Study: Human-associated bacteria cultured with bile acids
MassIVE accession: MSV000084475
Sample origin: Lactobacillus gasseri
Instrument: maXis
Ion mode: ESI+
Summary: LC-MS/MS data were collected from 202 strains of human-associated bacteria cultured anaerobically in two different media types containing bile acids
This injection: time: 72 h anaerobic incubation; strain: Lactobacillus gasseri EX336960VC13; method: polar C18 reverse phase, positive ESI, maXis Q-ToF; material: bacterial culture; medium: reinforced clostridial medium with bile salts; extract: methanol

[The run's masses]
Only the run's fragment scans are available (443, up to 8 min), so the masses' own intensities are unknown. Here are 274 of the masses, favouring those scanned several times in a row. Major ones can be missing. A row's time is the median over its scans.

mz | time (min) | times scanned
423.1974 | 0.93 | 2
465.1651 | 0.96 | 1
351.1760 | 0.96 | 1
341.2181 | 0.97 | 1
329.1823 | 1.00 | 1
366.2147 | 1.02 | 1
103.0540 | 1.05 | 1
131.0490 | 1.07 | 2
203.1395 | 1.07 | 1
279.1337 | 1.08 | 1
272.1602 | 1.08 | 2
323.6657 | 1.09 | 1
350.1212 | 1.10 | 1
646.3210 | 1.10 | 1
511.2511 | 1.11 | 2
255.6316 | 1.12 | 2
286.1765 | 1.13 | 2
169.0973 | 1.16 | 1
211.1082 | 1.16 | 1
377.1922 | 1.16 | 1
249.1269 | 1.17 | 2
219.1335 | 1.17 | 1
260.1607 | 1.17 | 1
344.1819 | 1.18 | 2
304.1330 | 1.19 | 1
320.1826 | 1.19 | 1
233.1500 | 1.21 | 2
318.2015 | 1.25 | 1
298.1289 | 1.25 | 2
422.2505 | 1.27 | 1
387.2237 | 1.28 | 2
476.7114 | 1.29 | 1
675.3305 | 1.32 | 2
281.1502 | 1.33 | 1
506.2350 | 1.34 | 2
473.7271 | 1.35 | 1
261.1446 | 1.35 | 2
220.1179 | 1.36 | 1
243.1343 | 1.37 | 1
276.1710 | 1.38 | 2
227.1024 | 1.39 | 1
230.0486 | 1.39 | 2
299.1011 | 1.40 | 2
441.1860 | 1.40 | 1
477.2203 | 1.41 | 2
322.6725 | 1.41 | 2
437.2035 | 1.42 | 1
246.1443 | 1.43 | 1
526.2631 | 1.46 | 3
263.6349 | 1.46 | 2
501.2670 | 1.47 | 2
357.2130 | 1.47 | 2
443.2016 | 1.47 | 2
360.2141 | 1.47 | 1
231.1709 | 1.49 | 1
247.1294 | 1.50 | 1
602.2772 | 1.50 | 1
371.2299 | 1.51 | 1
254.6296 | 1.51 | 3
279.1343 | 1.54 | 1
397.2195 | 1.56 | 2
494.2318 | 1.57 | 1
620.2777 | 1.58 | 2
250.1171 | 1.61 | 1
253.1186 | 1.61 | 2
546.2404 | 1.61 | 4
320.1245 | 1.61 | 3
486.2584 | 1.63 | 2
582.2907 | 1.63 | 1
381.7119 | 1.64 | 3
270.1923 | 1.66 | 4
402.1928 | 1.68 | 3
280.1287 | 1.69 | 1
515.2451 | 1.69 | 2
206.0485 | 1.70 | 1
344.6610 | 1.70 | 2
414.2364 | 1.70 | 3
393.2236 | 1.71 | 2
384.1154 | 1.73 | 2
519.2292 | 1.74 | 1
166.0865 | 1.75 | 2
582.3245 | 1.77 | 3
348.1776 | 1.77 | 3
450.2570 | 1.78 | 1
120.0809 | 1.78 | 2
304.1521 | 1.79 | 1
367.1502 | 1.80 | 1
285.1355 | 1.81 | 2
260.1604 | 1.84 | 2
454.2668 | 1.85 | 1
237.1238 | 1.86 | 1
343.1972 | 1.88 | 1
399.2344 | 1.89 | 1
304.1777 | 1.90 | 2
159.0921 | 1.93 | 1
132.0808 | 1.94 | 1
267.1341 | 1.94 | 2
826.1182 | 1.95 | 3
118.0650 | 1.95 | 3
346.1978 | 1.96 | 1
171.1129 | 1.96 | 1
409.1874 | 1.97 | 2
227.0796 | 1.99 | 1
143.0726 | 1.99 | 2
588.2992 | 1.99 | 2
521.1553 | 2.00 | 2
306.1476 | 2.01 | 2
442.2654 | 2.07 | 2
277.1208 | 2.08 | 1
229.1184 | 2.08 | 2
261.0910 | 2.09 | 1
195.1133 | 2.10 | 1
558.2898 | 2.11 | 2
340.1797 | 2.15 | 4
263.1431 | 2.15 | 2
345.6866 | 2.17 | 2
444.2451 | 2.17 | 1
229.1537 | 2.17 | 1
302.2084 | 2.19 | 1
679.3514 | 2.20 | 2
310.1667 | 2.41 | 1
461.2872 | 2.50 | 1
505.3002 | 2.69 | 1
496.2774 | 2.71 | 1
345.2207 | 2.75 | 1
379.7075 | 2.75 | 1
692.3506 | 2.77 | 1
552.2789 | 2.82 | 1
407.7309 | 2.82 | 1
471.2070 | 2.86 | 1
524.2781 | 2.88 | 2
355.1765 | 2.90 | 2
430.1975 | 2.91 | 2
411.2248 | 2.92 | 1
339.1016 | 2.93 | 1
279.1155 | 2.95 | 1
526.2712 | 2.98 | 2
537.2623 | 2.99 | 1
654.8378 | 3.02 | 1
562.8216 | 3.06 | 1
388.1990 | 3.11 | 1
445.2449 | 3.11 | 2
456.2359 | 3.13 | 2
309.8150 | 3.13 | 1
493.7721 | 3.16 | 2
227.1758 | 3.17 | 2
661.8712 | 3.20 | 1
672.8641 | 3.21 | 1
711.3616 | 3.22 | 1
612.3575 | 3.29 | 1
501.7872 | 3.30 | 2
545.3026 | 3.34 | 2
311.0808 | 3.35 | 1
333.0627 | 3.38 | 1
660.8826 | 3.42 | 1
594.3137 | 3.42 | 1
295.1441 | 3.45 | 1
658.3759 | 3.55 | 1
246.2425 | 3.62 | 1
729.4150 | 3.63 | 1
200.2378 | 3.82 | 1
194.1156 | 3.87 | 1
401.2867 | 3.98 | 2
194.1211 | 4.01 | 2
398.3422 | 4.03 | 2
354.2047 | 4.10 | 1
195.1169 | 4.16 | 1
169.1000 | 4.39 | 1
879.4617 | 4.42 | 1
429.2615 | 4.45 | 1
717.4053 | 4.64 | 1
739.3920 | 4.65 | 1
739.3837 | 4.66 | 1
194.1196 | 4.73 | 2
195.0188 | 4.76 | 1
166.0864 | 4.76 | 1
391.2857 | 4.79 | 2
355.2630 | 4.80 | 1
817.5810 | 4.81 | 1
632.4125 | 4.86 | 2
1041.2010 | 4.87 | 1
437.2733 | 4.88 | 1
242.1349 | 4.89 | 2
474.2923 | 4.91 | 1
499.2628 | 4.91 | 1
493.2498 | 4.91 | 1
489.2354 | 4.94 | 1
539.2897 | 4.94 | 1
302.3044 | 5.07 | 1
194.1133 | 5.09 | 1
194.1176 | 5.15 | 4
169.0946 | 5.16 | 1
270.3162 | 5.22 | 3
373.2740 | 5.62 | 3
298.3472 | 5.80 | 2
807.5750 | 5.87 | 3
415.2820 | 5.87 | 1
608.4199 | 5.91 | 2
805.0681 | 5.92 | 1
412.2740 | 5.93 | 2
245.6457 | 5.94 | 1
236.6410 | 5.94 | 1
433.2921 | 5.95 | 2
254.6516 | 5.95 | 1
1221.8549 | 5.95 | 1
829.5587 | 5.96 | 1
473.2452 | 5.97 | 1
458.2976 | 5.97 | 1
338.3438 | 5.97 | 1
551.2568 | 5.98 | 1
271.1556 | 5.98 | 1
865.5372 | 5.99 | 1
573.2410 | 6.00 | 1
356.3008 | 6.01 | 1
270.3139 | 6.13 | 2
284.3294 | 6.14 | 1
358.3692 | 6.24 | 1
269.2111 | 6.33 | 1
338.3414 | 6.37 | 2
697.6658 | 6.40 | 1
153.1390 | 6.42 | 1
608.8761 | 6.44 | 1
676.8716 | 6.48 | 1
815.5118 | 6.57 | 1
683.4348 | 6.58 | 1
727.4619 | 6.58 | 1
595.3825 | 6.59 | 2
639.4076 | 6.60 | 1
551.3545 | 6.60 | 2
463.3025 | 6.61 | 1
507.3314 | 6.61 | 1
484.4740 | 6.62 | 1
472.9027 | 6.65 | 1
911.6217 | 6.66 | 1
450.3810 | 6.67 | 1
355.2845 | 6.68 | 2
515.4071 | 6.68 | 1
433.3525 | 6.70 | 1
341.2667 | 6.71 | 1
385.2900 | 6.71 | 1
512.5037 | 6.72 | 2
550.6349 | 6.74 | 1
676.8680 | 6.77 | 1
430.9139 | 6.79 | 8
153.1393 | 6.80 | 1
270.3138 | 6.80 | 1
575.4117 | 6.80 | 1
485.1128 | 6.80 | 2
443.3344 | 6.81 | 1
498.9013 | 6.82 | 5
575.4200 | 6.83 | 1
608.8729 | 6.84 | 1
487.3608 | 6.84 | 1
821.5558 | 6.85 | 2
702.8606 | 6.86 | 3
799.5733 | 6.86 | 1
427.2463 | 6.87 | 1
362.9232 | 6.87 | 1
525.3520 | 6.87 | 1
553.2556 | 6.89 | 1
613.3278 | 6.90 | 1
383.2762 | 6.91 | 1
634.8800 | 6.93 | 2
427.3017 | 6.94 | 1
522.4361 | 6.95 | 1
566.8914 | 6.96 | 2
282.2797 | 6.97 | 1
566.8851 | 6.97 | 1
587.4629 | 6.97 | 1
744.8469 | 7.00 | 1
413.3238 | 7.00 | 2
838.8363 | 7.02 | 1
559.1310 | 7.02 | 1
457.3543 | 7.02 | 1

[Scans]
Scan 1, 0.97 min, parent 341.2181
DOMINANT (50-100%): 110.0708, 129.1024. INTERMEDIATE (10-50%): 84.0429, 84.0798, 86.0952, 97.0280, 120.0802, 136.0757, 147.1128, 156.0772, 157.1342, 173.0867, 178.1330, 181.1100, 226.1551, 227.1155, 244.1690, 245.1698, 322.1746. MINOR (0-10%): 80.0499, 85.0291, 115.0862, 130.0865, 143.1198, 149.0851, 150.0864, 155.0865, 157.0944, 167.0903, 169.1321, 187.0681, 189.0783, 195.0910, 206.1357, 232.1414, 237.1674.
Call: Tentatively prolylprolyllysine, NCCCCC(NC(=O)C1CCCN1C(=O)C1CCCN1)C(=O)O or a related isomer (C16H28N4O4, [M+H]+). A better scan would help confirm this. Confidence 0.51.
Fragment ions:
244.1690 C14H20N4+•
227.1155 C11H17NO4+•
226.1551 C11H20N3O2+
195.0910 C13H11N2+
181.1100 C10H15NO2+•
178.1330 C10H16N3+
157.1342 C8H17N2O+
156.0772 C6H10N3O2+
155.0865 C12H11+
150.0864 C4H12N3O3+
147.1128 C6H15N2O2+
136.0757 C8H10NO+
130.0865 C6H12NO2+
129.1024 C6H13N2O+
120.0802 C8H10N+
115.0862 C5H11N2O+
110.0708 C5H8N3+
97.0280 C5H5O2+
85.0291 C4H5O2+
80.0499 C5H6N+
Ranked candidates for C16H28N4O4 [M+H]+:
prolylprolyllysine, NCCCCC(NC(=O)C1CCCN1C(=O)C1CCCN1)C(=O)O (0.14)
Pro-Lys-Pro, NCCCCC(NC(=O)C1CCCN1)C(=O)N1CCCC1C(=O)O (0.06)
none of these (0.80)

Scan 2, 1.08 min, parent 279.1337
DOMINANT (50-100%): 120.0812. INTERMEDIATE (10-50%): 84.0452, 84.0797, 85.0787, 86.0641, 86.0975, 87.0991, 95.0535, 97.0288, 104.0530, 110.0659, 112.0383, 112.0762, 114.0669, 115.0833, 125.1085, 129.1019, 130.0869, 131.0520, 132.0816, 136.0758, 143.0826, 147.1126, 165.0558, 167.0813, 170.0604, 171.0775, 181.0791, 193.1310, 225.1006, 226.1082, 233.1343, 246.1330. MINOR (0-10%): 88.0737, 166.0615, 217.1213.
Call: [M+H]+ of C14H18N2O4; probably tyrosyl-proline, NC(Cc1ccc(O)cc1)C(=O)N1CCCC1C(=O)O or a near isomer. Confidence 0.79. Class: Carboxylic acids and derivatives. A better scan would help confirm this.
Fragment ions:
226.1082 C11H16NO4+
225.1006 C11H15NO4+•
170.0604 C11H8NO+
167.0813 C8H11N2O2+
147.1126 C6H15N2O2+
136.0758 C8H10NO+
132.0816 C9H10N+
130.0869 C6H12NO2+
129.1019 C6H13N2O+
120.0812 C8H10N+
112.0762 C6H10NO+
112.0383 C5H6NO2+
97.0288 C5H5O2+
84.0452 C4H6NO+

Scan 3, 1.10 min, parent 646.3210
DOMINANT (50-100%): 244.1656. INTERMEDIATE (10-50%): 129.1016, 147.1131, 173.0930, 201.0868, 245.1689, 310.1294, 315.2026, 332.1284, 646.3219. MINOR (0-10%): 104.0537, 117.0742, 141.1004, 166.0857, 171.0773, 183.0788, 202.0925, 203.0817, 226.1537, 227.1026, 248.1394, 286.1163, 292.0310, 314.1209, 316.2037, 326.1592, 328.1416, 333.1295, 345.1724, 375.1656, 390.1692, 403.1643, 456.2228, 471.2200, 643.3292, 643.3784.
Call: Tentatively CSCCC(NC(=O)C(C)NC(=O)C(N)CCC(=O)O)C(=O)NC(C)C(=O)N1CCCC1C(=O)NC(CCCCN)C(=O)O or a related isomer (C27H47N7O9S, [M+H]+). Confidence 0.69. Class: Polypeptides.
Fragment ions:
646.3219 precursor
471.2200 C19H31N6O8+
315.2026 C14H27N4O4+
244.1656 C11H22N3O3+
203.0817 C11H11N2O2+
201.0868 C8H13N2O4+
173.0930 C7H13N2O3+
171.0773 C7H11N2O3+
166.0857 C9H12NO2+
147.1131 C6H15N2O2+
129.1016 C6H13N2O+
104.0537 C4H10NS+

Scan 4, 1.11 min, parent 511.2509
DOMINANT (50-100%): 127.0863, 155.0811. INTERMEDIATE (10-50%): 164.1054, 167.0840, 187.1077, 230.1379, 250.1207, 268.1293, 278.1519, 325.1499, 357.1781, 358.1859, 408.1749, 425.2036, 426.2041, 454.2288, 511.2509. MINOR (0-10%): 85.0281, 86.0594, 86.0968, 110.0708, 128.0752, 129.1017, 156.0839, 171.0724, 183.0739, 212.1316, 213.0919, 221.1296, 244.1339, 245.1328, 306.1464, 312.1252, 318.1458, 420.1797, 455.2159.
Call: Tentatively CC(NC(=O)C1CCCN1C(=O)CNC(=O)C1CC(O)CN1C(=O)C1CCCN1C(=O)CN)C(=O)O or a related isomer (C22H34N6O8, [M+H]+). Confidence 0.68.
Fragment ions:
511.2509 precursor
455.2159 C20H31N4O8+
454.2288 C20H32N5O7+
425.2036 C19H29N4O7+
325.1499 C14H21N4O5+
318.1458 C16H20N3O4+
268.1293 C12H18N3O4+
244.1339 C15H18NO2+
230.1379 C11H20NO4+
221.1296 C12H17N2O2+
213.0919 C14H13O2+
187.1077 C8H15N2O3+
164.1054 C8H12N4+•
155.0811 C7H11N2O2+
129.1017 C6H13N2O+
127.0863 C6H11N2O+
110.0708 C5H8N3+
86.0968 C5H12N+
86.0594 C4H8NO+
85.0281 C4H5O2+

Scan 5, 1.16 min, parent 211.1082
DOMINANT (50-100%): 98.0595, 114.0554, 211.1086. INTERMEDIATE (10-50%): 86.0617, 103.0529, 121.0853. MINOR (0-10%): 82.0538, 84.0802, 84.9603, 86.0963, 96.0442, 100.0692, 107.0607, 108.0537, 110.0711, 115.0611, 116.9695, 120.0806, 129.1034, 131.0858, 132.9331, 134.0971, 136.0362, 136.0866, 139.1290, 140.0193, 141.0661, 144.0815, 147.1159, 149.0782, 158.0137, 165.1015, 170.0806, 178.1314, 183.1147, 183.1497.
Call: Tentatively Cyclic-Pro-hyp, O=C1C2CC(O)CN2C(=O)C2CCCN12 or a related isomer (C10H14N2O3, [M+H]+). Confidence 0.60. Class: Carboxylic acids and derivatives.
Fragment ions:
211.1086 precursor
170.0806 C8H12NO3+
165.1015 C9H13N2O+
141.0661 C6H9N2O2+
134.0971 C9H12N+
120.0806 C8H10N+
114.0554 C5H8NO2+
107.0607 C6H7N2+
98.0595 C5H8NO+
96.0442 C5H6NO+
86.0963 C5H12N+
84.0802 C5H10N+

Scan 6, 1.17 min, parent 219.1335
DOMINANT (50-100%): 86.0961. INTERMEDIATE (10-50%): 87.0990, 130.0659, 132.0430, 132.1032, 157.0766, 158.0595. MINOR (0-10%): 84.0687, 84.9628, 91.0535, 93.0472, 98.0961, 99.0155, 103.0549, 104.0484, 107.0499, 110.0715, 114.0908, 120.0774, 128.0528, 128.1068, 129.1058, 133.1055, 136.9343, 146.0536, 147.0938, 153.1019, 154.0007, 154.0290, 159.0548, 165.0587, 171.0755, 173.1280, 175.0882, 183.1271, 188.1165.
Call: Tentatively Serylleucine, CC(C)CC(NC(=O)C(N)CO)C(=O)O or a related isomer (C9H18N2O4, [M+H]+).

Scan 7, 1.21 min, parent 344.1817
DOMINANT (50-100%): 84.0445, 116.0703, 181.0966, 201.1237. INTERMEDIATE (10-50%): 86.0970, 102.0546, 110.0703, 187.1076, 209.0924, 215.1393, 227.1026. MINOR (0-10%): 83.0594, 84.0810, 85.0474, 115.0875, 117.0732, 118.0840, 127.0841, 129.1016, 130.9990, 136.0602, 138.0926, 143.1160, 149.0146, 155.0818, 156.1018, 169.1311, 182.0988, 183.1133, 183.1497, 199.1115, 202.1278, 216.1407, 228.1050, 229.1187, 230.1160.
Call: Tentatively Glu-Pro-Val, CC(C)C(NC(=O)C1CCCN1C(=O)C(N)CCC(=O)O)C(=O)O or a related isomer (C15H25N3O6, [M+H]+). Confidence 0.54.
Fragment ions:
229.1187 C10H17N2O4+
227.1026 C10H15N2O4+
215.1393 C10H19N2O3+
209.0924 C10H13N2O3+
201.1237 C9H17N2O3+
199.1115 C14H15O+
187.1076 C8H15N2O3+
183.1133 C9H15N2O2+
181.0966 C9H13N2O2+
156.1018 C8H14NO2+
155.0818 C7H11N2O2+
129.1016 C6H13N2O+
116.0703 C5H10NO2+
102.0546 C4H8NO2+
86.0970 C5H12N+
84.0810 C5H10N+
84.0445 C4H6NO+

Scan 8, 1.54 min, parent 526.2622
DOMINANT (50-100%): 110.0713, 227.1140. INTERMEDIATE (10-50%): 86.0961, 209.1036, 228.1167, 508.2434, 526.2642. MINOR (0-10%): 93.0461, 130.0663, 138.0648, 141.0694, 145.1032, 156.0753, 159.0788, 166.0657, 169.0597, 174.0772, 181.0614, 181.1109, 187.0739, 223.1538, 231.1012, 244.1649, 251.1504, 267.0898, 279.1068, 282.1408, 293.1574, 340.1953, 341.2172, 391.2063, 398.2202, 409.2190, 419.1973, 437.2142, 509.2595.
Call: Likely formula C22H35N7O8 ([M+H]+, ion C22H36N7O8+). Confidence 0.96. Class: Polypeptides.
Fragment ions:
526.2642 precursor
437.2142 C19H29N6O6+
409.2190 C18H29N6O5+
391.2063 C17H31N2O8+
282.1408 C8H20N5O6+
227.1140 C9H15N4O3+
209.1036 C9H13N4O2+
166.0657 C12H8N+
110.0713 C5H8N3+
86.0961 C5H12N+
Ranked candidates for C22H35N7O8 [M+H]+:
CCC(C)C(NC(=O)CNC(=O)C(N)CCC(=O)O)C(=O)NC(Cc1cnc[nH]1)C(=O)NC(C)C(=O)O (in silico) (0.14)
CC(C)CC(NC(=O)CNC(=O)C(N)CCC(=O)O)C(=O)NC(Cc1cnc[nH]1)C(=O)NC(C)C(=O)O (0.08)
none of these (0.78)

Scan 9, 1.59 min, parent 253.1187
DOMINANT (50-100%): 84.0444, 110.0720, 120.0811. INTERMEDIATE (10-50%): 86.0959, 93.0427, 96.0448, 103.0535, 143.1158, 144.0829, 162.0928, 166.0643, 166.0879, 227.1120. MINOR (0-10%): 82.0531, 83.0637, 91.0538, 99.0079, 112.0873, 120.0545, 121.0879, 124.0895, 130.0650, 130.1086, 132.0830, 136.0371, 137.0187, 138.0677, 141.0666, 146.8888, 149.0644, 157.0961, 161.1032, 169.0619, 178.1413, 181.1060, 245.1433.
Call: Tentatively Ser-phe, NC(CO)C(=O)NC(Cc1ccccc1)C(=O)O or a related isomer (C12H16N2O4, [M+H]+). Confidence 0.69. Class: Carboxylic acids and derivatives.
Fragment ions:
141.0666 C6H9N2O2+
130.0650 C9H8N+
120.0811 C8H10N+
103.0535 C8H7+
99.0079 C4H3O3+
96.0448 C5H6NO+
91.0538 C7H7+
86.0959 C5H12N+
84.0444 C4H6NO+
Ranked candidates for C12H16N2O4 [M+H]+:
Ser-phe, NC(CO)C(=O)NC(Cc1ccccc1)C(=O)O (0.27)
H-Phe-Ser-OH, NC(Cc1ccccc1)C(=O)NC(CO)C(=O)O (0.05)
none of these (0.68)

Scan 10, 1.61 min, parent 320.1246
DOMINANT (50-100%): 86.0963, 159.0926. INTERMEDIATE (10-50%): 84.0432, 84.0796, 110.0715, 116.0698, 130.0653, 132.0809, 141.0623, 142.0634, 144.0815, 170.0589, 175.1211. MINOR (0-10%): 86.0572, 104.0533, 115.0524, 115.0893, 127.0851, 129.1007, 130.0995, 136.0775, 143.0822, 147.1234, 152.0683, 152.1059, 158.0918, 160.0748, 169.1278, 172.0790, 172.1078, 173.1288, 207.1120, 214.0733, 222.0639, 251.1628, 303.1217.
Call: [M+H]+ of C15H17N3O5; probably Tryptophyl-Aspartate, NC(Cc1c[nH]c2ccccc12)C(=O)NC(CC(=O)O)C(=O)O or a near isomer. Confidence 0.71. Class: Carboxylic acids and derivatives.
Fragment ions:
207.1120 C11H15N2O2+
172.1078 C7H14N3O2+
160.0748 C10H10NO+
159.0926 C10H11N2+
158.0918 C6H12N3O2+
144.0815 C10H10N+
143.0822 C6H11N2O2+
132.0809 C9H10N+
130.0653 C9H8N+
116.0698 C5H10NO2+
110.0715 C5H8N3+
86.0963 C5H12N+

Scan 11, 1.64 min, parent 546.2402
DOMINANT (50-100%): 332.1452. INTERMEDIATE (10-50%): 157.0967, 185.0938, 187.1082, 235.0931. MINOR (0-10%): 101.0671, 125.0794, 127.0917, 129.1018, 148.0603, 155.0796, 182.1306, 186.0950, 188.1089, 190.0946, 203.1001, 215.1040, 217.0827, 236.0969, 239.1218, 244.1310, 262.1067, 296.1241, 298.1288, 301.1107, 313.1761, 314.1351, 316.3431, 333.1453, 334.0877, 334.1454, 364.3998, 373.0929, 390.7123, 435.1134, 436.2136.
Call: Likely formula C22H35N5O11 ([M+H]+, ion C22H36N5O11+). Confidence 0.95. Class: Polypeptides.
Fragment ions:
334.0877 C11H16N3O9+
333.1453 C17H21N2O5+
332.1452 C13H22N3O7+
314.1351 C13H20N3O6+
235.0931 C8H15N2O6+
217.0827 C8H13N2O5+
187.1082 C8H15N2O3+
185.0938 C11H11N3+•
157.0967 C7H13N2O2+
148.0603 C5H10NO4+
Ranked candidates for C22H35N5O11 [M+H]+:
CC(C)C(NC(=O)C(N)CC(=O)O)C(=O)N1CCCC1C(=O)NC(CO)C(=O)NC(CCC(=O)O)C(=O)O (in silico) (0.22)
none of these (0.78)

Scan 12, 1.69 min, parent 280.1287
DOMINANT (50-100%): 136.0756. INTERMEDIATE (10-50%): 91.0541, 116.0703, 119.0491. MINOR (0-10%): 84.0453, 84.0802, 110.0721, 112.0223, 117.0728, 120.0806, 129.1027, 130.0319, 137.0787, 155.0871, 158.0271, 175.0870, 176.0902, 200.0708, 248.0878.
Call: Tentatively asparaginyl-phenylalanine, NC(=O)CC(N)C(=O)NC(Cc1ccccc1)C(=O)O or a related isomer (C13H17N3O4, [M+H]+). Confidence 0.51. Class: Carboxylic acids and derivatives.
Fragment ions:
200.0708 C12H10NO2+
175.0870 C10H11N2O+
136.0756 C8H10NO+
129.1027 C6H13N2O+
120.0806 C8H10N+
119.0491 C8H7O+
116.0703 C5H10NO2+
91.0541 C7H7+

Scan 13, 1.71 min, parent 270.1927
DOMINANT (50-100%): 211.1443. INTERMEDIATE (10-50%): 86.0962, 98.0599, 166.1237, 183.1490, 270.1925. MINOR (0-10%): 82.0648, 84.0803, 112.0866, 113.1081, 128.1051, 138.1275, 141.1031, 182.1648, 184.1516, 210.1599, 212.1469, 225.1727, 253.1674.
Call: Likely formula C12H23N5O2 ([M+H]+, ion C12H24N5O2+). Confidence 0.97. Class: Carboxylic acids and derivatives.
Fragment ions:
270.1925 precursor
253.1674 C12H21N4O2+
211.1443 C11H19N2O2+
183.1490 C10H19N2O+
141.1031 C7H13N2O+
138.1275 C9H16N+
113.1081 C6H13N2+
98.0599 C5H8NO+
86.0962 C5H12N+
84.0803 C5H10N+
Ranked candidates for C12H23N5O2 [M+H]+:
cyclo(L-Leu-Arg), CC(C)CC1NC(=O)C(CCCNC(=N)N)NC1=O (0.44)
CCC(C)C1NC(=O)C(CCCNC(=N)N)NC1=O (in silico) (0.07)
none of these (0.49)

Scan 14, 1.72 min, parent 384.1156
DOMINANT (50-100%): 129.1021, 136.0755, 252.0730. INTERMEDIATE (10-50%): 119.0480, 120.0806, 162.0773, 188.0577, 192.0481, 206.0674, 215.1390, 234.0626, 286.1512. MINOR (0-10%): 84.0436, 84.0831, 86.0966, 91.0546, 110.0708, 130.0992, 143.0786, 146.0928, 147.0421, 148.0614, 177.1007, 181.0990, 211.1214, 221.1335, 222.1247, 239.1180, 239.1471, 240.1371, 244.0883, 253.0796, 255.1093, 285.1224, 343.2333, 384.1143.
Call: Likely S-N6-succinyladenosine, O=C(O)CC(Nc1ncnc2c1ncn2C1OC(CO)C(O)C1O)C(=O)O (C14H17N5O8, [M+H]+). Confidence 0.78. Class: Purine nucleosides.
Fragment ions:
384.1143 precursor
255.1093 C10H15N4O4+
252.0730 C9H10N5O4+ from *n1cnc2c(NC(CC(=O)O)C(=O)O)ncnc21
234.0626 C9H8N5O3+
206.0674 C8H8N5O2+
162.0773 C7H8N5+
148.0614 C6H6N5+
146.0928 C5H12N3O2+
136.0755 C8H10NO+
129.1021 C6H13N2O+
120.0806 C8H10N+
119.0480 C6H5N3+•
110.0708 C5H8N3+
91.0546 C7H7+
86.0966 C5H12N+
84.0436 C4H6NO+
Ranked candidates for C14H17N5O8 [M+H]+:
S-N6-succinyladenosine, O=C(O)CC(Nc1ncnc2c1ncn2C1OC(CO)C(O)C1O)C(=O)O (0.78)
none of these (0.22)

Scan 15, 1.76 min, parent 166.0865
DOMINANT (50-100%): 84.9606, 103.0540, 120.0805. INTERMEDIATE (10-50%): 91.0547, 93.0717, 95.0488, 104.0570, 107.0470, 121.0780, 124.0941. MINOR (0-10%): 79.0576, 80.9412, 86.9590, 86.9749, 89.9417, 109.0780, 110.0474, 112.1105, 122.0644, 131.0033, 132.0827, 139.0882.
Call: Likely Phenylalanine, NC(Cc1ccccc1)C(=O)O (C9H11NO2, [M+H]+). A better scan would help confirm this. Confidence 0.82.
Fragment ions:
120.0805 C8H10N+ phenylalanine immonium
103.0540 C8H7+
95.0488 C6H7O+
91.0547 C7H7+ benzyl/tropylium
Ranked candidates for C9H11NO2 [M+H]+:
Phenylalanine, NC(Cc1ccccc1)C(=O)O (0.82)
none of these (0.18)

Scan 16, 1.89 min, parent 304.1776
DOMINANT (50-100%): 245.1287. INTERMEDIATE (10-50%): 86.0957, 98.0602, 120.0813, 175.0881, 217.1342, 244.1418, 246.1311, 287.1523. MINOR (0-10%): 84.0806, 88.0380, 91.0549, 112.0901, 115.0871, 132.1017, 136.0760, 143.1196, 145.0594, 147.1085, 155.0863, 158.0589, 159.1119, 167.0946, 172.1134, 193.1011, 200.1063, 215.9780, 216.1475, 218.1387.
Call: [M+H]+ of C15H21N5O2; probably N=C(N)NCCCC1NC(=O)C(Cc2ccccc2)NC1=O or a near isomer. Confidence 0.74. Class: Carboxylic acids and derivatives.
Fragment ions:
245.1287 C14H17N2O2+
217.1342 C13H17N2O+
200.1063 C13H14NO+
159.1119 C7H15N2O2+
120.0813 C8H10N+
98.0602 C5H8NO+
91.0549 C7H7+
86.0957 C5H12N+

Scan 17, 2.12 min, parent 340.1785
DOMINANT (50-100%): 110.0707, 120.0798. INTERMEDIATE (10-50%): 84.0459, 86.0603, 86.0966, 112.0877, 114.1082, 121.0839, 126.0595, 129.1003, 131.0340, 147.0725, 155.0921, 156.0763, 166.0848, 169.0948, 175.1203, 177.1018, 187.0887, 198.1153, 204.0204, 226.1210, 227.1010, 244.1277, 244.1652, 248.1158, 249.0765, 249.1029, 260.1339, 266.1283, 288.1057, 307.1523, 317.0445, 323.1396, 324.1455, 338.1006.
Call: [M+H]+ of C18H21N5O2; probably Alogliptin, Cn1c(=O)cc(N2CCCC(N)C2)n(Cc2ccccc2C#N)c1=O or a near isomer. A better scan would help confirm this. Confidence 0.78.
Fragment ions:
324.1455 C17H18N5O2+
266.1283 C16H16N3O+
249.1029 C16H13N2O+
226.1210 C13H14N4+•
198.1153 C13H14N2+•
177.1018 C10H13N2O+
169.0948 C6H11N5O+•
166.0848 C7H10N4O+•
156.0763 C6H10N3O2+
155.0921 C6H11N4O+
120.0798 C8H10N+
112.0877 C5H10N3+
110.0707 C5H8N3+
86.0966 C5H12N+
86.0603 C4H8NO+
Ranked candidates for C18H21N5O2 [M+H]+:
Alogliptin, Cn1c(=O)cc(N2CCCC(N)C2)n(Cc2ccccc2C#N)c1=O (0.40)
none of these (0.60)

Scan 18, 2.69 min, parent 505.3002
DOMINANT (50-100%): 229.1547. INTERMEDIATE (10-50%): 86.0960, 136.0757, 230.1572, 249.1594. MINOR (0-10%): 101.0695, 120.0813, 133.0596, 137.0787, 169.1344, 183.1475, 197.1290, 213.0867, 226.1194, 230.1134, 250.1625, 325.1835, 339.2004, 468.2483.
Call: Tentatively CCC(C)C(NC(=O)C1CCCN1C(=O)C(NC(=O)C(N)Cc1ccc(O)cc1)C(C)CC)C(=O)O or a related isomer (C26H40N4O6, [M+H]+). Confidence 0.53.
Fragment ions:
249.1594 C14H21N2O2+
230.1134 C9H16N3O4+
229.1547 C11H21N2O3+
226.1194 C10H16N3O3+
197.1290 C10H17N2O2+
136.0757 C8H10NO+
86.0960 C5H12N+
Ranked candidates for C26H40N4O6 [M+H]+:
CCC(C)C(NC(=O)C1CCCN1C(=O)C(NC(=O)C(N)Cc1ccc(O)cc1)C(C)CC)C(=O)O (0.38)
CCC(C)C(NC(=O)C1CCCN1C(=O)C(CC(C)C)NC(=O)C(N)Cc1ccc(O)cc1)C(=O)O (in silico) (0.03)
CCC(C)C(NC(=O)C(N)Cc1ccc(O)cc1)C(=O)N1CCCC1C(=O)NC(CC(C)C)C(=O)O (in silico) (0.03)
none of these (0.56)

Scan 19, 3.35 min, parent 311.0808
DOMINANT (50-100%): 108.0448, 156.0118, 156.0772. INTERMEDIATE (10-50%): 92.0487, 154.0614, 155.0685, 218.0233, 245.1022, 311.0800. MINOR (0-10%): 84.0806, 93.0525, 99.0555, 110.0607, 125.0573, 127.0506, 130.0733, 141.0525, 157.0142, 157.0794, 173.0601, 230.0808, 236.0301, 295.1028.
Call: C12H14N4O4S, seen as [M+H]+. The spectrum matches Sulfadimethoxine, COc1cc(NS(=O)(=O)c2ccc(N)cc2)nc(OC)n1 (MSI level 2). The spectrum does not separate it from Sulfadoxine (COc1ncnc(NS(=O)(=O)c2ccc(N)cc2)c1OC). Belongs to Benzenoids / Benzene and substituted derivatives.
Fragment ions:
311.0800 precursor
245.1022 C12H13N4O2+
218.0233 C6H8N3O4S+
156.0772 C6H10N3O2+
156.0118 C6H6NO2S+
155.0685 C6H9N3O2+•
154.0614 C6H8N3O2+
127.0506 C5H7N2O2+
110.0607 C6H8NO+
108.0448 C6H6NO+
92.0487 C6H6N+

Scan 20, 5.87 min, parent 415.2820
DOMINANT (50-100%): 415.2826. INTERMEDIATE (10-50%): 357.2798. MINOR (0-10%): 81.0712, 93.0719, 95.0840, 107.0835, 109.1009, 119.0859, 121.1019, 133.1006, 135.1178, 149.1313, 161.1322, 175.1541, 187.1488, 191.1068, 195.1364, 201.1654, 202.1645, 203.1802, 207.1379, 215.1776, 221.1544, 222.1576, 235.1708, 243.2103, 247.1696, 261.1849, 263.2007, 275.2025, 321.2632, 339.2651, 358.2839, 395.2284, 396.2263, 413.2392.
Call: Level 3: C24H40O4 | [M+Na]+ | Deoxycholic acid or isomer | CC(CCC(=O)O)C1CCC2C3CCC4CC(O)CCC4(C)C3CC(O)C12C The isomer ChenoDeoxyCholic acid (CC(CCC(=O)O)C1CCC2C3C(O)CC4CC(O)CCC4(C)C3CCC12C) fits about as well. Compound class: Steroids and steroid derivatives.
Fragment ions:
415.2826 precursor
357.2798 C24H37O2+
339.2651 C22H36NaO+
263.2007 C17H27O2+
247.1696 C16H23O2+
243.2103 C18H27+
221.1544 C14H21O2+
207.1379 C13H19O2+
203.1802 C15H23+
195.1364 C10H20NaO2+
187.1488 C14H19+
161.1322 C12H17+
135.1178 C10H15+
133.1006 C10H13+
121.1019 C9H13+
119.0859 C9H11+
109.1009 C8H13+

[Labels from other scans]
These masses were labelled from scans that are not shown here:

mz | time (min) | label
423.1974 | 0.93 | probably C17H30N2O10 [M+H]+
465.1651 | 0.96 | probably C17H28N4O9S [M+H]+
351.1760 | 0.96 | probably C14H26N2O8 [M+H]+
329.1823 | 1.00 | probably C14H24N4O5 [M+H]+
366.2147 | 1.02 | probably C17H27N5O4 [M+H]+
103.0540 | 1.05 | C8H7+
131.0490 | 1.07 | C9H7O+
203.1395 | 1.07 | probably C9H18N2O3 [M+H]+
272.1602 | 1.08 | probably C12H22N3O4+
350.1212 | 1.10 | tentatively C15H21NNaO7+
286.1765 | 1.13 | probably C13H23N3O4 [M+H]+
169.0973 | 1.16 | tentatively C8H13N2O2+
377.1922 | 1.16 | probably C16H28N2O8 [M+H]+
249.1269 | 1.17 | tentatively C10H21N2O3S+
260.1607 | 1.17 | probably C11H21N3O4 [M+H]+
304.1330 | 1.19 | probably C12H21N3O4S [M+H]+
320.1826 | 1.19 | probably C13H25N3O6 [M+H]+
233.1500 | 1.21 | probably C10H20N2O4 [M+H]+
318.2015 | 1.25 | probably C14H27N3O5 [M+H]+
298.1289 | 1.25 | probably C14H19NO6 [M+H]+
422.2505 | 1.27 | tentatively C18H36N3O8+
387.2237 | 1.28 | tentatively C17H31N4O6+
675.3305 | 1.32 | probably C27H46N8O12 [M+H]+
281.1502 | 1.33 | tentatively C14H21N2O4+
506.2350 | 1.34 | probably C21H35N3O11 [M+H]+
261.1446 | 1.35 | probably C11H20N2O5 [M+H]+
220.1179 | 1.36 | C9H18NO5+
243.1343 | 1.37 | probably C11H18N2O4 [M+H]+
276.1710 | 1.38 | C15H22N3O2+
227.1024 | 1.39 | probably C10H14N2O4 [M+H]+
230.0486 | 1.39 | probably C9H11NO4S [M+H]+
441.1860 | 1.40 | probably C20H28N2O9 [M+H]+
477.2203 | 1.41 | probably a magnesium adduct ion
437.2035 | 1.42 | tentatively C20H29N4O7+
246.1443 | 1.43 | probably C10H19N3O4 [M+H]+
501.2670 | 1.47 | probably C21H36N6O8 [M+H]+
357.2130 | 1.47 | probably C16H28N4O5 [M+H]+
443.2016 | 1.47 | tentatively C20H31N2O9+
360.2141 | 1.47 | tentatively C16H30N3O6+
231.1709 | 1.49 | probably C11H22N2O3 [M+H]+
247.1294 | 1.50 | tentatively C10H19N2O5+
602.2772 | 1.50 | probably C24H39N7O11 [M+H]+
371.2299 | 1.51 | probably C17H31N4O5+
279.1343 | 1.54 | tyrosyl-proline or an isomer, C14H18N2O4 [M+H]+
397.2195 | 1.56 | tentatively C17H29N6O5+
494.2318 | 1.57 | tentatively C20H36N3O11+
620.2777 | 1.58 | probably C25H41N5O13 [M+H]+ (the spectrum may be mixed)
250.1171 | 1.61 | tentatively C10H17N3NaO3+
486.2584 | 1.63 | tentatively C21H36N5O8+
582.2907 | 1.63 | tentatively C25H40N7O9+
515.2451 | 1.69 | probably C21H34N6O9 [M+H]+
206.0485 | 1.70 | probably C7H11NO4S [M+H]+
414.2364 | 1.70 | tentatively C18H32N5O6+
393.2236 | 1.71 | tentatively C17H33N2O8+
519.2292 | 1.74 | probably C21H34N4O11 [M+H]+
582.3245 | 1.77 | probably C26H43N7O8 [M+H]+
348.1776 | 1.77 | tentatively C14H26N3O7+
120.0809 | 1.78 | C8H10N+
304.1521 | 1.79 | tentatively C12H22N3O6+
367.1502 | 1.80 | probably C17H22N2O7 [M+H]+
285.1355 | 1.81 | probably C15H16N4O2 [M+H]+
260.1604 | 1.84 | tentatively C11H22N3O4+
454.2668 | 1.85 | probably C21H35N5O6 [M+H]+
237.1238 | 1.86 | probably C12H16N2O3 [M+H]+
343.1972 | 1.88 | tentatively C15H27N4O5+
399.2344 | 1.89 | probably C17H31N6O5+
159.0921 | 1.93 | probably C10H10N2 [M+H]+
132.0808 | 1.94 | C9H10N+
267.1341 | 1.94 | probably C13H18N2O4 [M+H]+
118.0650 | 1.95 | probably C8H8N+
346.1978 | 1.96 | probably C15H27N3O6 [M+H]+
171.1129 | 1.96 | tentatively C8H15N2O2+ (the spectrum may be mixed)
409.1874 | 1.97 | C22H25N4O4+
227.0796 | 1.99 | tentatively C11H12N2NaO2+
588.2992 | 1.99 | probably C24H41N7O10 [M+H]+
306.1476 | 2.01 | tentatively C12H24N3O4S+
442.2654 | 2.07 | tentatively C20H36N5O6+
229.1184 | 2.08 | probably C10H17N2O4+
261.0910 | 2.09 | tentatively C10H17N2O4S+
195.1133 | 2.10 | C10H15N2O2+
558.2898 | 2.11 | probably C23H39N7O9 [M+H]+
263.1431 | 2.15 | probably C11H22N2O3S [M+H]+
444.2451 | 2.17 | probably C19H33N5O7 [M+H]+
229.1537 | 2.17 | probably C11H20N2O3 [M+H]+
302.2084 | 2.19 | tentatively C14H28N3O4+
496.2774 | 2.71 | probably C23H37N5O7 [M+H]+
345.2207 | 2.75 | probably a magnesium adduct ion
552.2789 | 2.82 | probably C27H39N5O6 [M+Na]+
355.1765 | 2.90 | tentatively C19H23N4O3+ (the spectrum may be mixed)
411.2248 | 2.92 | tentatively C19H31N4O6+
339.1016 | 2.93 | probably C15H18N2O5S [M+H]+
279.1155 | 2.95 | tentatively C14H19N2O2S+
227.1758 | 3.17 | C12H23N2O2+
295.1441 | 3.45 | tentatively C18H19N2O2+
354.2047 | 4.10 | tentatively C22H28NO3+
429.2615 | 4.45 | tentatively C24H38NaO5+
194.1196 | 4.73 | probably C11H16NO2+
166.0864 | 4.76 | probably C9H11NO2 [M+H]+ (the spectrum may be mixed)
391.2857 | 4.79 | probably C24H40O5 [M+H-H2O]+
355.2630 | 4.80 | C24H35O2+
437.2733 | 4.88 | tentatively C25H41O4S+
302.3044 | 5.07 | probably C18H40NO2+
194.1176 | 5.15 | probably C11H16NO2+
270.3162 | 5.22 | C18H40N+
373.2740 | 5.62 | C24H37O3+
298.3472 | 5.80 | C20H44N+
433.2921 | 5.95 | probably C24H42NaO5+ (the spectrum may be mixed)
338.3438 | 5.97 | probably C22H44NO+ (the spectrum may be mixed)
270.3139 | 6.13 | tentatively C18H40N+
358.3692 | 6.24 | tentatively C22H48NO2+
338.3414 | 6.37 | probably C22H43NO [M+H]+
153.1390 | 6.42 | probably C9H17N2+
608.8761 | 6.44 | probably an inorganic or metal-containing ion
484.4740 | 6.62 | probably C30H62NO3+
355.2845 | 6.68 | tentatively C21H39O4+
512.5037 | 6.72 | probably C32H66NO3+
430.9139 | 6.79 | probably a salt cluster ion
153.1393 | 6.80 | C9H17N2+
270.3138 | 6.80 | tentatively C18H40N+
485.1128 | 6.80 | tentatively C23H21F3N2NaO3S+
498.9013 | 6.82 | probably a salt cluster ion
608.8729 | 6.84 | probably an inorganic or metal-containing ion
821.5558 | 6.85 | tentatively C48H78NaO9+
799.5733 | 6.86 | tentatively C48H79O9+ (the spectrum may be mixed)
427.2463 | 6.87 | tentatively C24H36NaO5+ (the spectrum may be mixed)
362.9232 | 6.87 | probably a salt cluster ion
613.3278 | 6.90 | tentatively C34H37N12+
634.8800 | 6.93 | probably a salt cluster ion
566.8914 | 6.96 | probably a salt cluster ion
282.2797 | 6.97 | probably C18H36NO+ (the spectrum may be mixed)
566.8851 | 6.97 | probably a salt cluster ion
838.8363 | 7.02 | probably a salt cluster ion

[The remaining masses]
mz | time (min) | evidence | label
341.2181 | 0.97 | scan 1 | tentatively prolylprolyllysine or an isomer, C16H28N4O4 [M+H]+
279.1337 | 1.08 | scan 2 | likely tyrosyl-proline or an isomer, C14H18N2O4 [M+H]+
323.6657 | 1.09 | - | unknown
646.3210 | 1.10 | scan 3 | tentatively CSCCC(NC(=O)C(C)NC(=O)C(N)CCC(=O)O)C(=O)NC(C)C(=O)N1CCCC1C(=O)NC(CCCCN)C(=O)O or an isomer, C27H47N7O9S [M+H]+
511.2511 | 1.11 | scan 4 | tentatively CC(NC(=O)C1CCCN1C(=O)CNC(=O)C1CC(O)CN1C(=O)C1CCCN1C(=O)CN)C(=O)O or an isomer, C22H34N6O8 [M+H]+
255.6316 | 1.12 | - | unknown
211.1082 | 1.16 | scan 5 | tentatively Cyclic-Pro-hyp or an isomer, C10H14N2O3 [M+H]+
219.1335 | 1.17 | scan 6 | tentatively Serylleucine or an isomer, C9H18N2O4 [M+H]+
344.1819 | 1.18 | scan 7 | tentatively Glu-Pro-Val or an isomer, C15H25N3O6 [M+H]+
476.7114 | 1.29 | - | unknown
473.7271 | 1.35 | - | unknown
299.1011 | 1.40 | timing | probably [M+K]+ of the molecule that gives 261.1446 (C11H20N2O5)
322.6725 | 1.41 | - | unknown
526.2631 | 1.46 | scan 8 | probably C22H35N7O8 [M+H]+
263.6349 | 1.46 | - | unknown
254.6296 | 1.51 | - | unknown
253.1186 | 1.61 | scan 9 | tentatively Ser-phe or an isomer, C12H16N2O4 [M+H]+
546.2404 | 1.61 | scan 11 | probably C22H35N5O11 [M+H]+
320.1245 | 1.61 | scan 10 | likely Tryptophyl-Aspartate or an isomer, C15H17N3O5 [M+H]+
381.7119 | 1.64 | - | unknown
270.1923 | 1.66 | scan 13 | probably C12H23N5O2 [M+H]+
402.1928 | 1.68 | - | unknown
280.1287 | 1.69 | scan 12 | tentatively asparaginyl-phenylalanine or an isomer, C13H17N3O4 [M+H]+
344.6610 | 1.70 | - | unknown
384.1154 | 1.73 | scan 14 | likely S-N6-succinyladenosine, C14H17N5O8 [M+H]+
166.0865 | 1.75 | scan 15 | likely Phenylalanine, C9H11NO2 [M+H]+
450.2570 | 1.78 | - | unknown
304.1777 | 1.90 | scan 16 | likely N=C(N)NCCCC1NC(=O)C(Cc2ccccc2)NC1=O or an isomer, C15H21N5O2 [M+H]+
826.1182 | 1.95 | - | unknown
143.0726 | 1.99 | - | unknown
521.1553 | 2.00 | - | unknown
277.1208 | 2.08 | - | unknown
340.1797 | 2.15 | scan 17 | likely Alogliptin or an isomer, C18H21N5O2 [M+H]+
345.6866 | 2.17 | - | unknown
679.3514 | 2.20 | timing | probably [2M+H]+ of the molecule that gives 340.1797 (likely Alogliptin or an isomer)
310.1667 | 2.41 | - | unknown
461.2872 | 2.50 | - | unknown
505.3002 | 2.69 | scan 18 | tentatively CCC(C)C(NC(=O)C1CCCN1C(=O)C(NC(=O)C(N)Cc1ccc(O)cc1)C(C)CC)C(=O)O or an isomer, C26H40N4O6 [M+H]+
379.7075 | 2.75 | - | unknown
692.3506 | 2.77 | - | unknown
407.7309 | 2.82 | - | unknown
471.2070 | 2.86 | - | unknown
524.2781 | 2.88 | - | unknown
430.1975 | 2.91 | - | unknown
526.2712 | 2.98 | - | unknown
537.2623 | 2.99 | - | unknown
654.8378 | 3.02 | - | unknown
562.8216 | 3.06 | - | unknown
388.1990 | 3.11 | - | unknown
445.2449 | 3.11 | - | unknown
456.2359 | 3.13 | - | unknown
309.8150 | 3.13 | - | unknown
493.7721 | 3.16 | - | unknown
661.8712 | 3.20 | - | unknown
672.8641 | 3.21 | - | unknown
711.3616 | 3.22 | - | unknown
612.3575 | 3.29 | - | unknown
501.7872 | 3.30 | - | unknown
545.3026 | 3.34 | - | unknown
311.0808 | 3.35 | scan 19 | putatively Sulfadimethoxine or an isomer, C12H14N4O4S [M+H]+, often an added standard
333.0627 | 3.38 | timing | probably [M+Na]+ of the molecule that gives 311.0808 (putatively Sulfadimethoxine or an isomer), often an added standard
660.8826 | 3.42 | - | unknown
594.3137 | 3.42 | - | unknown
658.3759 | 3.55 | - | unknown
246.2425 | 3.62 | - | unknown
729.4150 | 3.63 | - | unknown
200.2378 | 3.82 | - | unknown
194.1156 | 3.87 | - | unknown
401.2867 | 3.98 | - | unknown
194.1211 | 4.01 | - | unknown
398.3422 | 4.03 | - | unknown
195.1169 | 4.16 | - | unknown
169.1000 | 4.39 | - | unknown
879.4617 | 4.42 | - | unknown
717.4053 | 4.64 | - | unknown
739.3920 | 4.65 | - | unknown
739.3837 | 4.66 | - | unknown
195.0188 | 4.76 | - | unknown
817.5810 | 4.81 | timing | probably [2M+H]+ of the molecule that gives 391.2857 (C24H40O5)
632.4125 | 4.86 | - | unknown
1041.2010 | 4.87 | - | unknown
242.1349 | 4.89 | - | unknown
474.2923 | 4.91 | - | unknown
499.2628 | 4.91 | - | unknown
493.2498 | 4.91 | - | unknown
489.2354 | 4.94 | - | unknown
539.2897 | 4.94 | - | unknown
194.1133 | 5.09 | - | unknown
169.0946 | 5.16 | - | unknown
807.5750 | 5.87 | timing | probably [2M+Na]+ of the molecule that gives 415.2820 (tentatively Deoxycholic acid or an isomer)
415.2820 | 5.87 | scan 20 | tentatively Deoxycholic acid or an isomer, C24H40O4 [M+Na]+
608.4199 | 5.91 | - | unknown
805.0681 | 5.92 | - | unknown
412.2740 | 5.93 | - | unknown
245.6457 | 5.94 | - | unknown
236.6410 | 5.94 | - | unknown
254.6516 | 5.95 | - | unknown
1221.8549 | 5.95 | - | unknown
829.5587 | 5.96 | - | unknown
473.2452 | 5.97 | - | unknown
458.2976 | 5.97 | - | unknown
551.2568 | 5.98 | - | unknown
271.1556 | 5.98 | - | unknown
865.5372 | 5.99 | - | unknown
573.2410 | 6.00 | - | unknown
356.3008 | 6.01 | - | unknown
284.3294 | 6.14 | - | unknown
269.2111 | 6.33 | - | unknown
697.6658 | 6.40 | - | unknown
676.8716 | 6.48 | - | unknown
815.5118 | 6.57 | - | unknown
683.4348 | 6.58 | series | probably a PEG-type polymer or detergent, in a series with steps of C2H4O
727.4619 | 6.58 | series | probably a PEG-type polymer or detergent, in a series with steps of C2H4O
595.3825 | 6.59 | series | probably a PEG-type polymer or detergent, in a series with steps of C2H4O
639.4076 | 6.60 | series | probably a PEG-type polymer or detergent, in a series with steps of C2H4O
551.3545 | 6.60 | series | probably a PEG-type polymer or detergent, in a series with steps of C2H4O
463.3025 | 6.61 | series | probably a PEG-type polymer or detergent, in a series with steps of C2H4O
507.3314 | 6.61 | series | probably a PEG-type polymer or detergent, in a series with steps of C2H4O
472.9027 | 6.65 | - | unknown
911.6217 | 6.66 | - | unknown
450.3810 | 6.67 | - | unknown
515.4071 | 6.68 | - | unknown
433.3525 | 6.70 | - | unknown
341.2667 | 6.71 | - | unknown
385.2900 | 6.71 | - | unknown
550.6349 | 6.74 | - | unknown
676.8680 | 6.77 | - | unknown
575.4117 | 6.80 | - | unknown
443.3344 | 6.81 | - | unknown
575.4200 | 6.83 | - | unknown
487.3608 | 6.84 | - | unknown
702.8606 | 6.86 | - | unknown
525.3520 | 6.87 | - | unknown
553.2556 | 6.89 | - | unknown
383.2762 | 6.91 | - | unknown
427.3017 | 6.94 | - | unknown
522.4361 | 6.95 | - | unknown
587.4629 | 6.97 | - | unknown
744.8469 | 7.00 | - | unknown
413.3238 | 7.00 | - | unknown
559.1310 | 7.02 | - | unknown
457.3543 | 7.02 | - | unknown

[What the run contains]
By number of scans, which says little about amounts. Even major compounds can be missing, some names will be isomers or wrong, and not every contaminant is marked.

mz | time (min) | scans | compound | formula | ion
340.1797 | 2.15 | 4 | likely Alogliptin or an isomer | C18H21N5O2 | [M+H]+
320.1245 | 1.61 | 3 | likely Tryptophyl-Aspartate or an isomer | C15H17N3O5 | [M+H]+
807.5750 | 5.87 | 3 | tentatively Deoxycholic acid or an isomer | C24H40O4 | probably [2M+Na]+
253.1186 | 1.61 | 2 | tentatively Ser-phe or an isomer | C12H16N2O4 | [M+H]+
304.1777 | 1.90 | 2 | likely N=C(N)NCCCC1NC(=O)C(Cc2ccccc2)NC1=O or an isomer | C15H21N5O2 | [M+H]+
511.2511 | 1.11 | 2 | tentatively CC(NC(=O)C1CCCN1C(=O)CNC(=O)C1CC(O)CN1C(=O)C1CCCN1C(=O)CN)C(=O)O or an isomer | C22H34N6O8 | [M+H]+
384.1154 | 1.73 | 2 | likely S-N6-succinyladenosine | C14H17N5O8 | [M+H]+
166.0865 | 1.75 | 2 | likely Phenylalanine | C9H11NO2 | [M+H]+
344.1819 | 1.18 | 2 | tentatively Glu-Pro-Val or an isomer | C15H25N3O6 | [M+H]+
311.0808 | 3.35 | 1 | putatively Sulfadimethoxine or an isomer, often an added standard | C12H14N4O4S | [M+H]+
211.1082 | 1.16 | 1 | tentatively Cyclic-Pro-hyp or an isomer | C10H14N2O3 | [M+H]+
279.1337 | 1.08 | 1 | likely tyrosyl-proline or an isomer | C14H18N2O4 | [M+H]+
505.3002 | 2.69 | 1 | tentatively CCC(C)C(NC(=O)C1CCCN1C(=O)C(NC(=O)C(N)Cc1ccc(O)cc1)C(C)CC)C(=O)O or an isomer | C26H40N4O6 | [M+H]+
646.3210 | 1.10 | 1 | tentatively CSCCC(NC(=O)C(C)NC(=O)C(N)CCC(=O)O)C(=O)NC(C)C(=O)N1CCCC1C(=O)NC(CCCCN)C(=O)O or an isomer | C27H47N7O9S | [M+H]+
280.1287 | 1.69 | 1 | tentatively asparaginyl-phenylalanine or an isomer | C13H17N3O4 | [M+H]+
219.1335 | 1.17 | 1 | tentatively Serylleucine or an isomer | C9H18N2O4 | [M+H]+
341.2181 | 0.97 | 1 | tentatively prolylprolyllysine or an isomer | C16H28N4O4 | [M+H]+